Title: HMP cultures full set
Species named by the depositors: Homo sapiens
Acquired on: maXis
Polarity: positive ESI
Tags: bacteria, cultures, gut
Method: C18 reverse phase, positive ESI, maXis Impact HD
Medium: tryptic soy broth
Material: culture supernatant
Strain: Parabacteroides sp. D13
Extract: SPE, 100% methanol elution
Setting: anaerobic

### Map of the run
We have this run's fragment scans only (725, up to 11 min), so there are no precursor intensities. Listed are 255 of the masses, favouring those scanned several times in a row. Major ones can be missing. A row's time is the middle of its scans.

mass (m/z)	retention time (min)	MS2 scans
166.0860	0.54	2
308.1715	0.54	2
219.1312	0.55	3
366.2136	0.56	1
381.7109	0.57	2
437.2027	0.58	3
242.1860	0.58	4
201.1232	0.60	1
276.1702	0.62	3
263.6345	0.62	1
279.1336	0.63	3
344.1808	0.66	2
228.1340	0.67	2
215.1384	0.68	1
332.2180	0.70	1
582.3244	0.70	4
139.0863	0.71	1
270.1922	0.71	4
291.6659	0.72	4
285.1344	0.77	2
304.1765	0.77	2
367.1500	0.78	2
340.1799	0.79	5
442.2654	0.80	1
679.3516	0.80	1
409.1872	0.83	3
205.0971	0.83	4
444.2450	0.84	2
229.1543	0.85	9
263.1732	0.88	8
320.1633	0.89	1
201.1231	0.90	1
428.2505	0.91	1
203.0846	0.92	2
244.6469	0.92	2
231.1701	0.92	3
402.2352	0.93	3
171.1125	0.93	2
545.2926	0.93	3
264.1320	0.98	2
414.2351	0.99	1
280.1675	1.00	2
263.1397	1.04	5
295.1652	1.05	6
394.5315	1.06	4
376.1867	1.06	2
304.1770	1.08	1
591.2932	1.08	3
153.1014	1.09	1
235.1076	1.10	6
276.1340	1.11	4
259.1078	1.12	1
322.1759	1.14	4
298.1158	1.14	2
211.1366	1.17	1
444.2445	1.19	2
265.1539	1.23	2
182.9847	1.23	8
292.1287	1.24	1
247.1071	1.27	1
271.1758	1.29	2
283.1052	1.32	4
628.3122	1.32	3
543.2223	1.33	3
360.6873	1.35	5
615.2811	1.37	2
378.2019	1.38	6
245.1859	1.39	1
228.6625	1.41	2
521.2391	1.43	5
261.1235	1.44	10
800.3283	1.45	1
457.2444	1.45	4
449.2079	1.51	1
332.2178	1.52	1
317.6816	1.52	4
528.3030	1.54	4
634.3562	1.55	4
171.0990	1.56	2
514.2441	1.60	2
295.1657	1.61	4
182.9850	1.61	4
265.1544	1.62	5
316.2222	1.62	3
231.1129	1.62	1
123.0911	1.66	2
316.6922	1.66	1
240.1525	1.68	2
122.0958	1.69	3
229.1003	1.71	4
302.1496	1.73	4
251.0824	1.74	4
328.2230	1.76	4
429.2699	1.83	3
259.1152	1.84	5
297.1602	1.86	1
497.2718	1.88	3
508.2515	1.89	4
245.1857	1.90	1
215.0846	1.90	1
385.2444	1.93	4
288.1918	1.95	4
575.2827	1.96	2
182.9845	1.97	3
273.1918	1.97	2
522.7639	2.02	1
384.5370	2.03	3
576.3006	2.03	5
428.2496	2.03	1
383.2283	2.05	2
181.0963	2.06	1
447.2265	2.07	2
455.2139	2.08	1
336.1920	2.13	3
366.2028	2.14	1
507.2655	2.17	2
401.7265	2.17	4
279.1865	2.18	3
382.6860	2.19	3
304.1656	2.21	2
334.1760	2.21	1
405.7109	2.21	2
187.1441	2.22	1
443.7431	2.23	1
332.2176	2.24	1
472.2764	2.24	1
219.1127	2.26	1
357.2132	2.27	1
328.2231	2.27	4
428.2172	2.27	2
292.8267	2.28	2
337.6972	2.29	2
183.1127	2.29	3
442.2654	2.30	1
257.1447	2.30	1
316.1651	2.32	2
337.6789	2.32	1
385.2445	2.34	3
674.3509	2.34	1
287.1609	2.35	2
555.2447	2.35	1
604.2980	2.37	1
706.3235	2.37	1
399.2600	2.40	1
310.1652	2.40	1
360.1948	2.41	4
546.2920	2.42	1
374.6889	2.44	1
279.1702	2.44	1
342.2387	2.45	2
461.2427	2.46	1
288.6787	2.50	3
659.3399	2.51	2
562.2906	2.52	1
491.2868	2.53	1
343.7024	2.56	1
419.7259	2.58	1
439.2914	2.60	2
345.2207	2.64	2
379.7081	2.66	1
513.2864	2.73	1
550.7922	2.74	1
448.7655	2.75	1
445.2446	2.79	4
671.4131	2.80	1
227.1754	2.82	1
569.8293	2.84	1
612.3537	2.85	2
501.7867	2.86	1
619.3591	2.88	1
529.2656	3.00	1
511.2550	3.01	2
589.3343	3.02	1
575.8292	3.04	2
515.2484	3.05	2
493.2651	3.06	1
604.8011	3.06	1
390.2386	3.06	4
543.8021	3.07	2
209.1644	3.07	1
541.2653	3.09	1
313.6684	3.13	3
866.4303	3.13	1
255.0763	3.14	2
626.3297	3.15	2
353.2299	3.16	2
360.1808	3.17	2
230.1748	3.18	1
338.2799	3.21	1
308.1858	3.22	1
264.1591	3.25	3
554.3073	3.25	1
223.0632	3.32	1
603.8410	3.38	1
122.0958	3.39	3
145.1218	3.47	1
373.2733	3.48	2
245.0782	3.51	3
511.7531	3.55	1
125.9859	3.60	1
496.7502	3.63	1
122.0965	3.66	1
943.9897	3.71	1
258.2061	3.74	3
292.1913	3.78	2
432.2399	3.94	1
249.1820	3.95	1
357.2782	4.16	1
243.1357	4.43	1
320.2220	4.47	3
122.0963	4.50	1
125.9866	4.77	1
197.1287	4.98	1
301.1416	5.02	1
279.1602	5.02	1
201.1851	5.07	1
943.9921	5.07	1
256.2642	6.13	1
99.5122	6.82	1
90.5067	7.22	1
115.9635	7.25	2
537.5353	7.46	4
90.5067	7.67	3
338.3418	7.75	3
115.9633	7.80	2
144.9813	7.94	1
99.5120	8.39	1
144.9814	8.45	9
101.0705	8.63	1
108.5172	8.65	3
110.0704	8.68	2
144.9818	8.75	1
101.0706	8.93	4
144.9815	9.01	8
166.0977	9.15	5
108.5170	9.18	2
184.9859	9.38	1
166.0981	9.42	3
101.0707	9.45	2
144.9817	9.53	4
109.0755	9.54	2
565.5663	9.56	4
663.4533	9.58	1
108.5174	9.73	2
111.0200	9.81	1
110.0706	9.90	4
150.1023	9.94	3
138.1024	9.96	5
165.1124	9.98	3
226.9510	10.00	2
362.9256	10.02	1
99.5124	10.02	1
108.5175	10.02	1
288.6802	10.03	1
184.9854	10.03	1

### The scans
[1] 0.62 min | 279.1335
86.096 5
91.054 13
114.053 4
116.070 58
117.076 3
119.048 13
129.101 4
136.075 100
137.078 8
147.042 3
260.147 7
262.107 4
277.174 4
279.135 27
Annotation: Tentative: tyrosyl-proline (C14H18N2O4, [M+H]+), NC(Cc1ccc(O)cc1)C(=O)N1CCCC1C(=O)O, or a close isomer. Belongs to Organic acids and derivatives > Carboxylic acids and derivatives.
Peak assignments:
279.135 C14H19N2O4+ precursor
262.107 C14H16NO4+
136.075 C8H10NO+
119.048 C8H7O+
116.070 C5H10NO2+
91.054 C7H7+
86.096 C5H12N+

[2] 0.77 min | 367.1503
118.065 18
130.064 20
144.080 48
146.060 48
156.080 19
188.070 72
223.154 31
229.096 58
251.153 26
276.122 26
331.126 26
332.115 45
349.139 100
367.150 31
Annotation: [M+H]+ of C17H22N2O7; probably 1-beta-D-Glucopyranosyl-L-tryptophan, NC(Cc1cn(C2OC(CO)C(O)C(O)C2O)c2ccccc12)C(=O)O or a near isomer.
Candidates for C17H22N2O7 [M+H]+, with the chance of each:
1-beta-D-Glucopyranosyl-L-tryptophan, NC(Cc1cn(C2OC(CO)C(O)C(O)C2O)c2ccccc12)C(=O)O, p=0.19
Tryptophan 2-C-mannoside, NC(Cc1c(C2OC(CO)C(O)C(O)C2O)[nH]c2ccccc12)C(=O)O, p=0.11
none of these, p=0.70
Peak assignments:
367.150 C17H23N2O7+ precursor
349.139 C17H21N2O6+
331.126 C17H19N2O5+
276.122 C15H18NO4+
229.096 C13H13N2O2+
223.154 C13H21NO2+•
188.070 C11H10NO2+
156.080 C11H10N+
146.060 C9H8NO+
144.080 C10H10N+
130.064 C9H8N+
118.065 C8H8N+

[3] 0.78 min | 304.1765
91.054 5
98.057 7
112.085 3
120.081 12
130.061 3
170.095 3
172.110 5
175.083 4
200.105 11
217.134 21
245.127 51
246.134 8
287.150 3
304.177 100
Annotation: [M+H]+ of C15H21N5O2; probably N=C(N)NCCCC1NC(=O)C(Cc2ccccc2)NC1=O or a near isomer. Likely class: Carboxylic acids and derivatives.
Peak assignments:
304.177 C15H22N5O2+ precursor
287.150 C15H19N4O2+
246.134 C12H16N5O+
245.127 C14H17N2O2+
217.134 C13H17N2O+
200.105 C13H14NO+
170.095 C12H12N+
130.061 C4H8N3O2+
120.081 C8H10N+
91.054 C7H7+

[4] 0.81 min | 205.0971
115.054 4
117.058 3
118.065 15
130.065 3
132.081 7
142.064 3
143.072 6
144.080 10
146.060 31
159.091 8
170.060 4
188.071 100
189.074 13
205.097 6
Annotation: Putatively Tryptophan (C11H12N2O2, [M+H]+): NC(Cc1c[nH]c2ccccc12)C(=O)O The spectrum does not separate it from O=C(O)CNCc1c[nH]c2ccccc12. Class: Organoheterocyclic compounds / Indoles and derivatives.
Peak assignments:
205.097 C11H13N2O2+ precursor
188.071 C11H10NO2+
170.060 C11H8NO+
159.091 C10H11N2+
146.060 C9H8NO+
144.080 C10H10N+
142.064 C10H8N+
132.081 C9H10N+
130.065 C9H8N+
118.065 C8H8N+
115.054 C9H7+

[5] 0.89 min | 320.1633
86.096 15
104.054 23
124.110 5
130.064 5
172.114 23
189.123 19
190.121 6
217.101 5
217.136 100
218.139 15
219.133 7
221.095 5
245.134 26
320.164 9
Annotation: [M+H]+ of C13H25N3O4S; a weak lead is Met-Leu-Gly, CSCCC(N)C(=O)NC(CC(C)C)C(=O)NCC(=O)O or something close to it. Likely class: Carboxylic acids and derivatives.
Candidates for C13H25N3O4S [M+H]+, with the chance of each:
Met-Leu-Gly, CSCCC(N)C(=O)NC(CC(C)C)C(=O)NCC(=O)O, p=0.18
Met-Ile-Gly, CCC(C)C(NC(=O)C(N)CCSC)C(=O)NCC(=O)O, p=0.11
none of these, p=0.71
Peak assignments:
320.164 C13H26N3O4S+ precursor
221.095 C8H17N2O3S+
219.133 C9H19N2O4+
217.136 C10H21N2OS+
217.101 C9H17N2O2S+
190.121 C12H16NO+
189.123 C8H17N2O3+
172.114 C9H18NS+
130.064 C9H8N+
86.096 C5H12N+

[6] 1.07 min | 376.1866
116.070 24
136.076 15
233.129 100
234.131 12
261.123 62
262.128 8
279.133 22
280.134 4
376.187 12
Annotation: [M+H]+ of C19H25N3O5; probably Pro-Tyr-Pro, O=C(NC(Cc1ccc(O)cc1)C(=O)N1CCCC1C(=O)O)C1CCCN1 or a near isomer.
Peak assignments:
376.187 C19H26N3O5+ precursor
279.133 C14H19N2O4+
261.123 C14H17N2O3+
233.129 C13H17N2O2+
136.076 C8H10NO+
116.070 C5H10NO2+

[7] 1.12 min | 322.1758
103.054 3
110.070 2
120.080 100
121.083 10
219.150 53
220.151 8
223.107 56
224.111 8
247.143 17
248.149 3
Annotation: [M+H]+ of C16H23N3O4; probably Val-Phe-Gly, CC(C)C(N)C(=O)NC(Cc1ccccc1)C(=O)NCC(=O)O or a near isomer. Likely class: Polypeptides.
Peak assignments:
247.143 C14H19N2O2+
223.107 C11H15N2O3+
219.150 C13H19N2O+
120.080 C8H10N+

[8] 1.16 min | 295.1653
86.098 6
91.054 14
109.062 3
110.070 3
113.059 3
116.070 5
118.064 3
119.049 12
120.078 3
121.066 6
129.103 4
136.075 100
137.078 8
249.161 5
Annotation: [M+H]+ of C15H22N2O4: H-Tyr-Leu-OH, CC(C)CC(NC(=O)C(N)Cc1ccc(O)cc1)C(=O)O, or an isomer much like it. Likely class: Carboxylic acids and derivatives.
Candidates for C15H22N2O4 [M+H]+, with the chance of each:
H-Tyr-Leu-OH, CC(C)CC(NC(=O)C(N)Cc1ccc(O)cc1)C(=O)O, p=0.39
H-Tyr-Ile-OH, CCC(C)C(NC(=O)C(N)Cc1ccc(O)cc1)C(=O)O, p=0.09
none of these, p=0.52
Peak assignments:
136.075 C8H10NO+
129.103 C6H13N2O+
119.049 C8H7O+
116.070 C5H10NO2+
91.054 C7H7+

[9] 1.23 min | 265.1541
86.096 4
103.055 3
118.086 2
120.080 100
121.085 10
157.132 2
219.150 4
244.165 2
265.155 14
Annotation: [M+H]+ of C14H20N2O3; probably Phenylalanylvaline, CC(C)C(NC(=O)C(N)Cc1ccccc1)C(=O)O or a near isomer.
Peak assignments:
265.155 C14H21N2O3+ precursor
219.150 C13H19N2O+
120.080 C8H10N+

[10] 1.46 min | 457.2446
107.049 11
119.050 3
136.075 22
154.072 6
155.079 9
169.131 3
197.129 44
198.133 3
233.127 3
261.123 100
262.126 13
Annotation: [M+H]+ of C24H32N4O5; a weak lead is Mabetailiamide, CC(C)C1NC(=O)C2CCCN2C(=O)C(Cc2ccc(O)cc2)NC(=O)C2CCCN2C1=O or something close to it. Likely class: Carboxylic acids and derivatives.
Peak assignments:
261.123 C14H17N2O3+
197.129 C10H17N2O2+
136.075 C8H10NO+
107.049 C7H7O+

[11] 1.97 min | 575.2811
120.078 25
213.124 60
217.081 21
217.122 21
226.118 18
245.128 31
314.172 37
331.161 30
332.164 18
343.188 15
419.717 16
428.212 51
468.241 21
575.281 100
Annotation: [M+H]+ of C27H38N6O8; a weak lead is NC(=O)CCC(NC(=O)C1CCCN1C(=O)C1CCCN1C(=O)C(N)Cc1ccccc1)C(=O)NC(CO)C(=O)O or something close to it. Likely class: Polypeptides. This scan alone may not settle the call.
Peak assignments:
575.281 C27H39N6O8+ precursor
468.241 C21H34N5O7+
428.212 C18H30N5O7+
332.164 C22H22NO2+
331.161 C13H23N4O6+
245.128 C14H17N2O2+
226.118 C10H16N3O3+
217.122 C14H17O2+
213.124 C10H17N2O3+

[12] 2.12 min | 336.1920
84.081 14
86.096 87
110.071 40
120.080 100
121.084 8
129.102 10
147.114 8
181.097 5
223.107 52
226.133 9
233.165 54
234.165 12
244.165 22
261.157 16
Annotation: [M+H]+ of C17H25N3O4; a weak lead is Leu-Phe-Gly, CC(C)CC(N)C(=O)NC(Cc1ccccc1)C(=O)NCC(=O)O or something close to it. Likely class: Polypeptides.
Candidates for C17H25N3O4 [M+H]+, with the chance of each:
Leu-Phe-Gly, CC(C)CC(N)C(=O)NC(Cc1ccccc1)C(=O)NCC(=O)O, p=0.38
Ile-Phe-Gly, CCC(C)C(N)C(=O)NC(Cc1ccccc1)C(=O)NCC(=O)O, p=0.07
none of these, p=0.55
Peak assignments:
261.157 C15H21N2O2+
244.165 C11H22N3O3+
233.165 C14H21N2O+
226.133 C14H16N3+
223.107 C11H15N2O3+
181.097 C9H13N2O2+
129.102 C6H13N2O+
120.080 C8H10N+
110.071 C5H8N3+
86.096 C5H12N+
84.081 C5H10N+

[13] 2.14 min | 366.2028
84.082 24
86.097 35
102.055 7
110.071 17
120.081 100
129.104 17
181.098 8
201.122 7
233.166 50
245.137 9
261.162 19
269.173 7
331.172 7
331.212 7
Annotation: [M+H]+ of C18H27N3O5; a weak lead is Phe-Leu-Ser, CC(C)CC(NC(=O)C(N)Cc1ccccc1)C(=O)NC(CO)C(=O)O or something close to it. Likely class: Polypeptides.
Candidates for C18H27N3O5 [M+H]+, with the chance of each:
Phe-Leu-Ser, CC(C)CC(NC(=O)C(N)Cc1ccccc1)C(=O)NC(CO)C(=O)O, p=0.21
Phe-Ile-Ser, CCC(C)C(NC(=O)C(N)Cc1ccccc1)C(=O)NC(CO)C(=O)O, p=0.13
Leu-Phe-Ser, CC(C)CC(N)C(=O)NC(Cc1ccccc1)C(=O)NC(CO)C(=O)O, p=0.04
none of these, p=0.62
Peak assignments:
269.173 C15H25O4+
245.137 C12H21O5+
201.122 C9H17N2O3+
181.098 C9H13N2O2+
120.081 C8H10N+
110.071 C5H8N3+
102.055 C4H8NO2+
86.097 C5H12N+

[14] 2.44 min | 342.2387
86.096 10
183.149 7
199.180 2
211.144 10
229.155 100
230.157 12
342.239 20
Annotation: Level 2: diprotin A | C17H31N3O4 | [M+H]+ | CCC(C)C(N)C(=O)N1CCCC1C(=O)NC(C(=O)O)C(C)CC Regioisomers cannot be ruled out by MS2. Belongs to Carboxylic acids and derivatives.
Peak assignments:
342.239 C17H32N3O4+ precursor
229.155 C11H21N2O3+
211.144 C11H19N2O2+
183.149 C10H19N2O+
86.096 C5H12N+

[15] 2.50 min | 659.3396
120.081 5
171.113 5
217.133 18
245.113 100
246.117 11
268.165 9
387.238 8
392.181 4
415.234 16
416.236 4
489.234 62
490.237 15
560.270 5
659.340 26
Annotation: [M+H]+ of C32H46N6O9; probably CC(NC(=O)C(N)C(C)C)C(=O)N1CCCC1C(=O)NC(Cc1ccccc1)C(=O)N1CCCC1C(=O)NC(CCC(=O)O)C(=O)O or a near isomer. Likely class: Carboxylic acids and derivatives.
Peak assignments:
659.340 C32H47N6O9+ precursor
560.270 C27H38N5O8+
268.165 C13H22N3O3+
217.133 C13H17N2O+
171.113 C8H15N2O2+
120.081 C8H10N+

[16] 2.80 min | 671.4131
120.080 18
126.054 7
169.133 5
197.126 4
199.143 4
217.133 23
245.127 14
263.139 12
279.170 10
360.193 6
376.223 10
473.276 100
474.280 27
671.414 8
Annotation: [M+H]+ of C35H54N6O7; a weak lead is CC(C)CC(NC(=O)C(Cc1ccccc1)NC(=O)C1CCCN1C(=O)C1CCCN1C(=O)C(NC(=O)C(N)C(C)C)C(C)C)C(=O)O or something close to it. Likely class: Polypeptides.
Peak assignments:
671.414 C35H55N6O7+ precursor
473.276 C25H37N4O5+
376.223 C20H30N3O4+
279.170 C15H23N2O3+
263.139 C14H19N2O3+
245.127 C14H17N2O2+
217.133 C13H17N2O+
169.133 C9H17N2O+
126.054 C6H8NO2+
120.080 C8H10N+

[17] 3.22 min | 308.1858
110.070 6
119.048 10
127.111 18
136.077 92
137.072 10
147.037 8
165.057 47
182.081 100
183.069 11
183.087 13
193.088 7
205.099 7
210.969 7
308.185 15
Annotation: [M+H]+ of C17H25NO4; probably Tyr-C8:0, CCCCCCCC(=O)NC(Cc1ccc(O)cc1)C(=O)O or a near isomer. This scan alone may not settle the call.
Candidates for C17H25NO4 [M+H]+, with the chance of each:
Tyr-C8:0, CCCCCCCC(=O)NC(Cc1ccc(O)cc1)C(=O)O, p=0.38
none of these, p=0.62
Peak assignments:
308.185 C17H26NO4+ precursor
205.099 C16H13+
183.087 C9H13NO3+•
182.081 C9H12NO3+
165.057 C12H7N+•
127.111 C8H15O+
119.048 C8H7O+

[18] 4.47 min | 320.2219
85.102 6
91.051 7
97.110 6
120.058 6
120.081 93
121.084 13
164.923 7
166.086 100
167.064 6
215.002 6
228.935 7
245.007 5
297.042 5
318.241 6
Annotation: [M+H]+ of C19H29NO3; probably Phe-C10:0, CCCCCCCCCC(=O)NC(Cc1ccccc1)C(=O)O or a near isomer. This scan alone may not settle the call.
Candidates for C19H29NO3 [M+H]+, with the chance of each:
Phe-C10:0, CCCCCCCCCC(=O)NC(Cc1ccccc1)C(=O)O, p=0.35
2-(3,7-dimethyloctanoylamino)-3-phenylpropanoic acid, CC(C)CCCC(C)CC(=O)NC(Cc1ccccc1)C(=O)O, p=0.03
none of these, p=0.62
Peak assignments:
166.086 C9H12NO2+
120.081 C8H10N+
85.102 C6H13+

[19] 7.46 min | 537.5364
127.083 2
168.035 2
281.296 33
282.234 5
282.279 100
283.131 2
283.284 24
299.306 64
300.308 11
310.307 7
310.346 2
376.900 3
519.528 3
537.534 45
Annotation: [M+H]+ of C34H68N2O2; a weak lead is N-[2-(hexadecanoylamino)ethyl]hexadecanamide, CCCCCCCCCCCCCCCC(=O)NCCNC(=O)CCCCCCCCCCCCCCC or something close to it. Likely class: Fatty Acyls.
Peak assignments:
537.534 C34H69N2O2+ precursor
310.307 C20H40NO+
299.306 C18H39N2O+
282.279 C18H36NO+
281.296 C18H37N2+

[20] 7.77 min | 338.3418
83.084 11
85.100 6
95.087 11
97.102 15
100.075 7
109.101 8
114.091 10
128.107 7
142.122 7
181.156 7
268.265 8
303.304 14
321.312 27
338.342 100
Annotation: C22H43NO, [M+H]+: FA 22:1 amide or an isomer (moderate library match). The chain is known only by its carbons and double bonds.
Peak assignments:
338.342 C22H44NO+ precursor
321.312 C22H41O+
303.304 C22H39+
142.122 C8H16NO+
128.107 C7H14NO+
114.091 C6H12NO+
109.101 C8H13+
100.075 C5H10NO+
97.102 C7H13+
85.100 C6H13+
83.084 C6H11+

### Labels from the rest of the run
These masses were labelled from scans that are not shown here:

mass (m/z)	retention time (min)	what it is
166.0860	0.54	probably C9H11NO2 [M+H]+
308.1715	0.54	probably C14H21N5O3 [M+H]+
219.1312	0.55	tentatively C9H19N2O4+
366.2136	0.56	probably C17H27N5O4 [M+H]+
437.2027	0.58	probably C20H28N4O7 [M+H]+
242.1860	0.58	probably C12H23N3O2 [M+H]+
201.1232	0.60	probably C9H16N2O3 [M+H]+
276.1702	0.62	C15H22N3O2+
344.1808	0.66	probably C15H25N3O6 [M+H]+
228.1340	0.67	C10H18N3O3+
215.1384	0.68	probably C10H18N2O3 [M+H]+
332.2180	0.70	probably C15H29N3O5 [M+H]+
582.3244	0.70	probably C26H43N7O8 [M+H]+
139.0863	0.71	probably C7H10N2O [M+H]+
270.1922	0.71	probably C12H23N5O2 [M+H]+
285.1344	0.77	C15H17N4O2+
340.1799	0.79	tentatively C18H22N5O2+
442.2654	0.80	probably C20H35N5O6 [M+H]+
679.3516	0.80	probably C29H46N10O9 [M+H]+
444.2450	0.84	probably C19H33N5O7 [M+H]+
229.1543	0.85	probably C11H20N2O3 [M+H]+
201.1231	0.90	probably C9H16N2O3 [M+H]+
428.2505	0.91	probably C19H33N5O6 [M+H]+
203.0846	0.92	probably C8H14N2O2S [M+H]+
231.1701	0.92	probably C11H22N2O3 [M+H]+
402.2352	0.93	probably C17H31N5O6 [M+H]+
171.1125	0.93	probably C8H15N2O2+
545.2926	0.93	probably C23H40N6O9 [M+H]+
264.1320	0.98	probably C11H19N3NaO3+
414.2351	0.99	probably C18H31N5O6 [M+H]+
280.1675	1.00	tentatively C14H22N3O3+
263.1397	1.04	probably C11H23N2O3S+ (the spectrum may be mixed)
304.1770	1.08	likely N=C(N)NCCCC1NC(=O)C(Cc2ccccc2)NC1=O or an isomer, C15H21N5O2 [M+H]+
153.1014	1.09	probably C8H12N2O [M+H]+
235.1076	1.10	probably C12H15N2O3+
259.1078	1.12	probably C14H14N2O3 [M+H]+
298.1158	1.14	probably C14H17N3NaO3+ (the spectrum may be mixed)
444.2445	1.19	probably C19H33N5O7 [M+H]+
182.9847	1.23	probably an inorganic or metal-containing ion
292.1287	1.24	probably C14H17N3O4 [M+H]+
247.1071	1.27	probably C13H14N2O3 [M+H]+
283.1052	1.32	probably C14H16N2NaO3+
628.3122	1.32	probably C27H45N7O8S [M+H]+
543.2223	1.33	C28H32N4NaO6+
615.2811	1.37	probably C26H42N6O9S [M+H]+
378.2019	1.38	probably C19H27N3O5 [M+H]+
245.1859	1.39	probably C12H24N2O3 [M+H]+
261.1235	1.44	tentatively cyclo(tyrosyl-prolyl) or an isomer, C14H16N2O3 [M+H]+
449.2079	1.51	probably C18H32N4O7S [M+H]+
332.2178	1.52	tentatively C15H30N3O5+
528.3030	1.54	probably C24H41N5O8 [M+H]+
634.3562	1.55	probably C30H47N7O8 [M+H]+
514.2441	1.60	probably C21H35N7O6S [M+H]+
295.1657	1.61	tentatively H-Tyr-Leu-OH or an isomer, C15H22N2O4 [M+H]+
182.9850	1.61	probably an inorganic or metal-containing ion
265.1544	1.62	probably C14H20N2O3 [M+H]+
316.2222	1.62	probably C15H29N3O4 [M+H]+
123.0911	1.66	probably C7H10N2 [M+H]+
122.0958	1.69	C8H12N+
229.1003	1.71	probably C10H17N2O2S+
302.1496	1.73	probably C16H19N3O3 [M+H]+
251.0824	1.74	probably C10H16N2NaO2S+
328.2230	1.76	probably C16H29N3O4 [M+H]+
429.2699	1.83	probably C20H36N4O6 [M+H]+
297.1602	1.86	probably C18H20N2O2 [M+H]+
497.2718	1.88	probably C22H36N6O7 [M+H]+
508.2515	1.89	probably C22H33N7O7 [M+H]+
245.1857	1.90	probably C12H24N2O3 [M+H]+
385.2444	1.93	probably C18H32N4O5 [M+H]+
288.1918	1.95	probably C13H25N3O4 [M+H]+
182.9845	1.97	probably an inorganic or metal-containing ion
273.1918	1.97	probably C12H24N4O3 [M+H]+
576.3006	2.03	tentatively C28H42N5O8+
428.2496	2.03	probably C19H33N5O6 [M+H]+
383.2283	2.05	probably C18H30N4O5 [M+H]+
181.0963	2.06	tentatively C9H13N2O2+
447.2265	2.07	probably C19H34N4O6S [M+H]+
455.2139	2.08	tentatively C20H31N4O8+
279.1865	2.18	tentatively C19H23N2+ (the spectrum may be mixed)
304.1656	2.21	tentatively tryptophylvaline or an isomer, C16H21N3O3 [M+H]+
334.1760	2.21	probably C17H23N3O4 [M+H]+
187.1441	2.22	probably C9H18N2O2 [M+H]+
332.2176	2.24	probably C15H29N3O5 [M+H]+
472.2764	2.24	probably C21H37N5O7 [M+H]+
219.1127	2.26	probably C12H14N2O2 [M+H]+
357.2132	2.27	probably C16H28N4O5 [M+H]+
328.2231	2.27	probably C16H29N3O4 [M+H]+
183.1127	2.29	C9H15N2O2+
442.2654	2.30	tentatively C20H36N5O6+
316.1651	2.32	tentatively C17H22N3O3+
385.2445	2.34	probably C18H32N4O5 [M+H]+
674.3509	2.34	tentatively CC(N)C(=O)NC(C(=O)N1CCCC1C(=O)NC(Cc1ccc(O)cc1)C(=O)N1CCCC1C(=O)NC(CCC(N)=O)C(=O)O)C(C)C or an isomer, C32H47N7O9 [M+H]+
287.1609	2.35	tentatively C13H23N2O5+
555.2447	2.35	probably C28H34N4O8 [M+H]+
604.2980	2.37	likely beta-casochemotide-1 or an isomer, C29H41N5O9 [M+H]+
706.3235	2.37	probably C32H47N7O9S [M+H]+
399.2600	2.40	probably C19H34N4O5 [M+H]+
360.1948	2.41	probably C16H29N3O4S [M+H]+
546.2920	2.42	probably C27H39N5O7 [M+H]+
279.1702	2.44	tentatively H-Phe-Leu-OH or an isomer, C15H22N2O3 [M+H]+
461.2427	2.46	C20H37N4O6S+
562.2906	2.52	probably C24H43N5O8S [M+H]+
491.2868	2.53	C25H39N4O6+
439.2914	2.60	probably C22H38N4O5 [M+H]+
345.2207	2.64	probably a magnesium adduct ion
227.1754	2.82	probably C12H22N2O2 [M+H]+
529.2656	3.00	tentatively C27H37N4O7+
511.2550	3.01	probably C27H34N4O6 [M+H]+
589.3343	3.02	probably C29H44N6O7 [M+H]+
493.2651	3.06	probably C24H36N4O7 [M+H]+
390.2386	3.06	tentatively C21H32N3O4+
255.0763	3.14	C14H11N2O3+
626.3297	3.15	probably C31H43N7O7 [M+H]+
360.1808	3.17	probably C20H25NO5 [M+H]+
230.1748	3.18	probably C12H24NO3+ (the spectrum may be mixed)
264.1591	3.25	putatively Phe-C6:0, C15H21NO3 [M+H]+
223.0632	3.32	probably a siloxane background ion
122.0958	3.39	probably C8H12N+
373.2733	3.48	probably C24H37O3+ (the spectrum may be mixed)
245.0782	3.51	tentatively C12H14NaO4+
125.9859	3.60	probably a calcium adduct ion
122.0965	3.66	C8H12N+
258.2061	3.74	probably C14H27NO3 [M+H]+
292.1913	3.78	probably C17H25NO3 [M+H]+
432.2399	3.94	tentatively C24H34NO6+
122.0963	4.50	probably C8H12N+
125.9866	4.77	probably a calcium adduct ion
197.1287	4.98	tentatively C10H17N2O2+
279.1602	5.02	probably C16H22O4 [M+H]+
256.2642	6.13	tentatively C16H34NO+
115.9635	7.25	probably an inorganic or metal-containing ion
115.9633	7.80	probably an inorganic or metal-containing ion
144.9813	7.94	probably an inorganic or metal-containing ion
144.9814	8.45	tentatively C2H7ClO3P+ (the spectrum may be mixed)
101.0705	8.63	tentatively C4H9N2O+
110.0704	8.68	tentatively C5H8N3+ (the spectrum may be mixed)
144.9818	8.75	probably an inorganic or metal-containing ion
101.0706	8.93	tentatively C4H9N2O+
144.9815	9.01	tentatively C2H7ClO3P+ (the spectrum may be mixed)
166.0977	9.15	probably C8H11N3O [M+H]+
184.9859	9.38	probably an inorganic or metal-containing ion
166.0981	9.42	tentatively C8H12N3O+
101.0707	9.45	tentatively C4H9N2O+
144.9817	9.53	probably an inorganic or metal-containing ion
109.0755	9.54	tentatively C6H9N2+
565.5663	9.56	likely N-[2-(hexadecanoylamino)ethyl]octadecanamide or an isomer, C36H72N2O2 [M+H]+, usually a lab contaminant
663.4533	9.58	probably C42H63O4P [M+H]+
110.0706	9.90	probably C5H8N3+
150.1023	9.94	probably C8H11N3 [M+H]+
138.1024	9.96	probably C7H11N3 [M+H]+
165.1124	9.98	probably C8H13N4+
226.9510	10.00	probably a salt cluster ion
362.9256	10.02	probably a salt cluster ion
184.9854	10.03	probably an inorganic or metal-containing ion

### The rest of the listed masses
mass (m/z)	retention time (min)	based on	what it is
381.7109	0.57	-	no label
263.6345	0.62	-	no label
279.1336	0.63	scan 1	tentatively tyrosyl-proline or an isomer, C14H18N2O4 [M+H]+
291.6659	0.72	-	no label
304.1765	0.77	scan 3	likely N=C(N)NCCCC1NC(=O)C(Cc2ccccc2)NC1=O or an isomer, C15H21N5O2 [M+H]+
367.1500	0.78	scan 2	likely 1-beta-D-Glucopyranosyl-L-tryptophan or an isomer, C17H22N2O7 [M+H]+
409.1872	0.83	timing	probably [2M+H]+ of the molecule that gives 205.0971 (putatively Tryptophan or an isomer)
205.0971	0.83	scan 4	putatively Tryptophan or an isomer, C11H12N2O2 [M+H]+
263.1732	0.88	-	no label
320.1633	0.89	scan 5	tentatively Met-Leu-Gly or an isomer, C13H25N3O4S [M+H]+
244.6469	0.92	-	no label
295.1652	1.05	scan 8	H-Tyr-Leu-OH or an isomer, C15H22N2O4 [M+H]+
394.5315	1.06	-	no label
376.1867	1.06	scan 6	likely Pro-Tyr-Pro or an isomer, C19H25N3O5 [M+H]+
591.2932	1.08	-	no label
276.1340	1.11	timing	probably [M+NH4]+ of the molecule that gives 259.1078 (C14H14N2O3)
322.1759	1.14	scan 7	likely Val-Phe-Gly or an isomer, C16H23N3O4 [M+H]+
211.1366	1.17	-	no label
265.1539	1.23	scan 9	likely Phenylalanylvaline or an isomer, C14H20N2O3 [M+H]+
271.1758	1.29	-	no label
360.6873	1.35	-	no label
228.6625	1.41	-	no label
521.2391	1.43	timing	probably [2M+H]+ of the molecule that gives 261.1235 (tentatively cyclo(tyrosyl-prolyl) or an isomer)
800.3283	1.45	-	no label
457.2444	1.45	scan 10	tentatively Mabetailiamide or an isomer, C24H32N4O5 [M+H]+
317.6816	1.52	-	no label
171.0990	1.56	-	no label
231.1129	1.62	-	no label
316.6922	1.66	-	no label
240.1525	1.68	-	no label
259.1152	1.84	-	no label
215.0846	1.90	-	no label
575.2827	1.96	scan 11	tentatively NC(=O)CCC(NC(=O)C1CCCN1C(=O)C1CCCN1C(=O)C(N)Cc1ccccc1)C(=O)NC(CO)C(=O)O or an isomer, C27H38N6O8 [M+H]+
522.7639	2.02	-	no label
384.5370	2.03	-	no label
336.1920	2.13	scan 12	tentatively Leu-Phe-Gly or an isomer, C17H25N3O4 [M+H]+
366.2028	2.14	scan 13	tentatively Phe-Leu-Ser or an isomer, C18H27N3O5 [M+H]+
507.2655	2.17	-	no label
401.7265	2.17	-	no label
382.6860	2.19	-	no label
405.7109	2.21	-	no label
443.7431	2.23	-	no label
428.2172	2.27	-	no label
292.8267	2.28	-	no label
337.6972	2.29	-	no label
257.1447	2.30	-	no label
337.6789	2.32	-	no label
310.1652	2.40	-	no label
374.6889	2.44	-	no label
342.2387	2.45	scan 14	putatively diprotin A or an isomer, C17H31N3O4 [M+H]+
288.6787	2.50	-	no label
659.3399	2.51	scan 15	likely CC(NC(=O)C(N)C(C)C)C(=O)N1CCCC1C(=O)NC(Cc1ccccc1)C(=O)N1CCCC1C(=O)NC(CCC(=O)O)C(=O)O or an isomer, C32H46N6O9 [M+H]+
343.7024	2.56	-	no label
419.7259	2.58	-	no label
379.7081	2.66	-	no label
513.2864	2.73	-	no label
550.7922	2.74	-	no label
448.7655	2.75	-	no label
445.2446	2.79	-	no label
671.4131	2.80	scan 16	tentatively CC(C)CC(NC(=O)C(Cc1ccccc1)NC(=O)C1CCCN1C(=O)C1CCCN1C(=O)C(NC(=O)C(N)C(C)C)C(C)C)C(=O)O or an isomer, C35H54N6O7 [M+H]+
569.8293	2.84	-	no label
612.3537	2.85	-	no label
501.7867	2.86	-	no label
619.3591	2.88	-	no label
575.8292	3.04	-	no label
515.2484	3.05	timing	probably [M+Na]+ of the molecule that gives 493.2651 (C24H36N4O7)
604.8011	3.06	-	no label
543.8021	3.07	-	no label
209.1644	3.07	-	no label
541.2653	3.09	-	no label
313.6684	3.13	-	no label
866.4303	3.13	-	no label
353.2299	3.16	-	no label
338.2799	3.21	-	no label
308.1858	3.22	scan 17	likely Tyr-C8:0 or an isomer, C17H25NO4 [M+H]+
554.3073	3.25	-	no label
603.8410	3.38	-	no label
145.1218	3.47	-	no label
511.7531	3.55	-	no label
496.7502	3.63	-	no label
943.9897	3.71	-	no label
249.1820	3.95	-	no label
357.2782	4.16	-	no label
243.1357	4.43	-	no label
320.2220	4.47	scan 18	likely Phe-C10:0 or an isomer, C19H29NO3 [M+H]+
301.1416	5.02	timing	probably [M+Na]+ of the molecule that gives 279.1602 (C16H22O4)
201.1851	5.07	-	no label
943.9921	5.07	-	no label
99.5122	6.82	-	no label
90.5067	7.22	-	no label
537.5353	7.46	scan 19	tentatively N-[2-(hexadecanoylamino)ethyl]hexadecanamide or an isomer, C34H68N2O2 [M+H]+, usually a lab contaminant
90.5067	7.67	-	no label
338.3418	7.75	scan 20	tentatively FA 22:1 amide or an isomer, C22H43NO [M+H]+, usually a lab contaminant
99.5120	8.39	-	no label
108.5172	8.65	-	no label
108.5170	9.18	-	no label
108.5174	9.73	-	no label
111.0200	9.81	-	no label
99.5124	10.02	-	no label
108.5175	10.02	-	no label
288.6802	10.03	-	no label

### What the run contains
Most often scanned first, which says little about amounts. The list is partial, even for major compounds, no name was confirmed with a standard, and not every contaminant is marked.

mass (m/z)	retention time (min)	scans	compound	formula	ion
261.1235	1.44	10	tentatively cyclo(tyrosyl-prolyl) or an isomer	C14H16N2O3	[M+H]+
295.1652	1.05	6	H-Tyr-Leu-OH or an isomer	C15H22N2O4	[M+H]+
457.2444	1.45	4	tentatively Mabetailiamide or an isomer	C24H32N4O5	[M+H]+
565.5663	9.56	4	likely N-[2-(hexadecanoylamino)ethyl]octadecanamide or an isomer, usually a lab contaminant	C36H72N2O2	[M+H]+
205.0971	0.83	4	putatively Tryptophan or an isomer	C11H12N2O2	[M+H]+
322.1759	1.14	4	likely Val-Phe-Gly or an isomer	C16H23N3O4	[M+H]+
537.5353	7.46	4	tentatively N-[2-(hexadecanoylamino)ethyl]hexadecanamide or an isomer, usually a lab contaminant	C34H68N2O2	[M+H]+
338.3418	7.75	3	tentatively FA 22:1 amide or an isomer, usually a lab contaminant	C22H43NO	[M+H]+
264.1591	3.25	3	putatively Phe-C6:0	C15H21NO3	[M+H]+
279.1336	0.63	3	tentatively tyrosyl-proline or an isomer	C14H18N2O4	[M+H]+
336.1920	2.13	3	tentatively Leu-Phe-Gly or an isomer	C17H25N3O4	[M+H]+
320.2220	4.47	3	likely Phe-C10:0 or an isomer	C19H29NO3	[M+H]+
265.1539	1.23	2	likely Phenylalanylvaline or an isomer	C14H20N2O3	[M+H]+
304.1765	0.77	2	likely N=C(N)NCCCC1NC(=O)C(Cc2ccccc2)NC1=O or an isomer	C15H21N5O2	[M+H]+
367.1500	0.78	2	likely 1-beta-D-Glucopyranosyl-L-tryptophan or an isomer	C17H22N2O7	[M+H]+
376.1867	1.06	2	likely Pro-Tyr-Pro or an isomer	C19H25N3O5	[M+H]+
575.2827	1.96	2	tentatively NC(=O)CCC(NC(=O)C1CCCN1C(=O)C1CCCN1C(=O)C(N)Cc1ccccc1)C(=O)NC(CO)C(=O)O or an isomer	C27H38N6O8	[M+H]+
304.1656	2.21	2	tentatively tryptophylvaline or an isomer	C16H21N3O3	[M+H]+
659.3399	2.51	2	likely CC(NC(=O)C(N)C(C)C)C(=O)N1CCCC1C(=O)NC(Cc1ccccc1)C(=O)N1CCCC1C(=O)NC(CCC(=O)O)C(=O)O or an isomer	C32H46N6O9	[M+H]+
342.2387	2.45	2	putatively diprotin A or an isomer	C17H31N3O4	[M+H]+
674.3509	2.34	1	tentatively CC(N)C(=O)NC(C(=O)N1CCCC1C(=O)NC(Cc1ccc(O)cc1)C(=O)N1CCCC1C(=O)NC(CCC(N)=O)C(=O)O)C(C)C or an isomer	C32H47N7O9	[M+H]+
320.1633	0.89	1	tentatively Met-Leu-Gly or an isomer	C13H25N3O4S	[M+H]+
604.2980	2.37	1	likely beta-casochemotide-1 or an isomer	C29H41N5O9	[M+H]+
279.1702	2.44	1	tentatively H-Phe-Leu-OH or an isomer	C15H22N2O3	[M+H]+
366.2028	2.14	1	tentatively Phe-Leu-Ser or an isomer	C18H27N3O5	[M+H]+
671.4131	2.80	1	tentatively CC(C)CC(NC(=O)C(Cc1ccccc1)NC(=O)C1CCCN1C(=O)C1CCCN1C(=O)C(NC(=O)C(N)C(C)C)C(C)C)C(=O)O or an isomer	C35H54N6O7	[M+H]+
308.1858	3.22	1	likely Tyr-C8:0 or an isomer	C17H25NO4	[M+H]+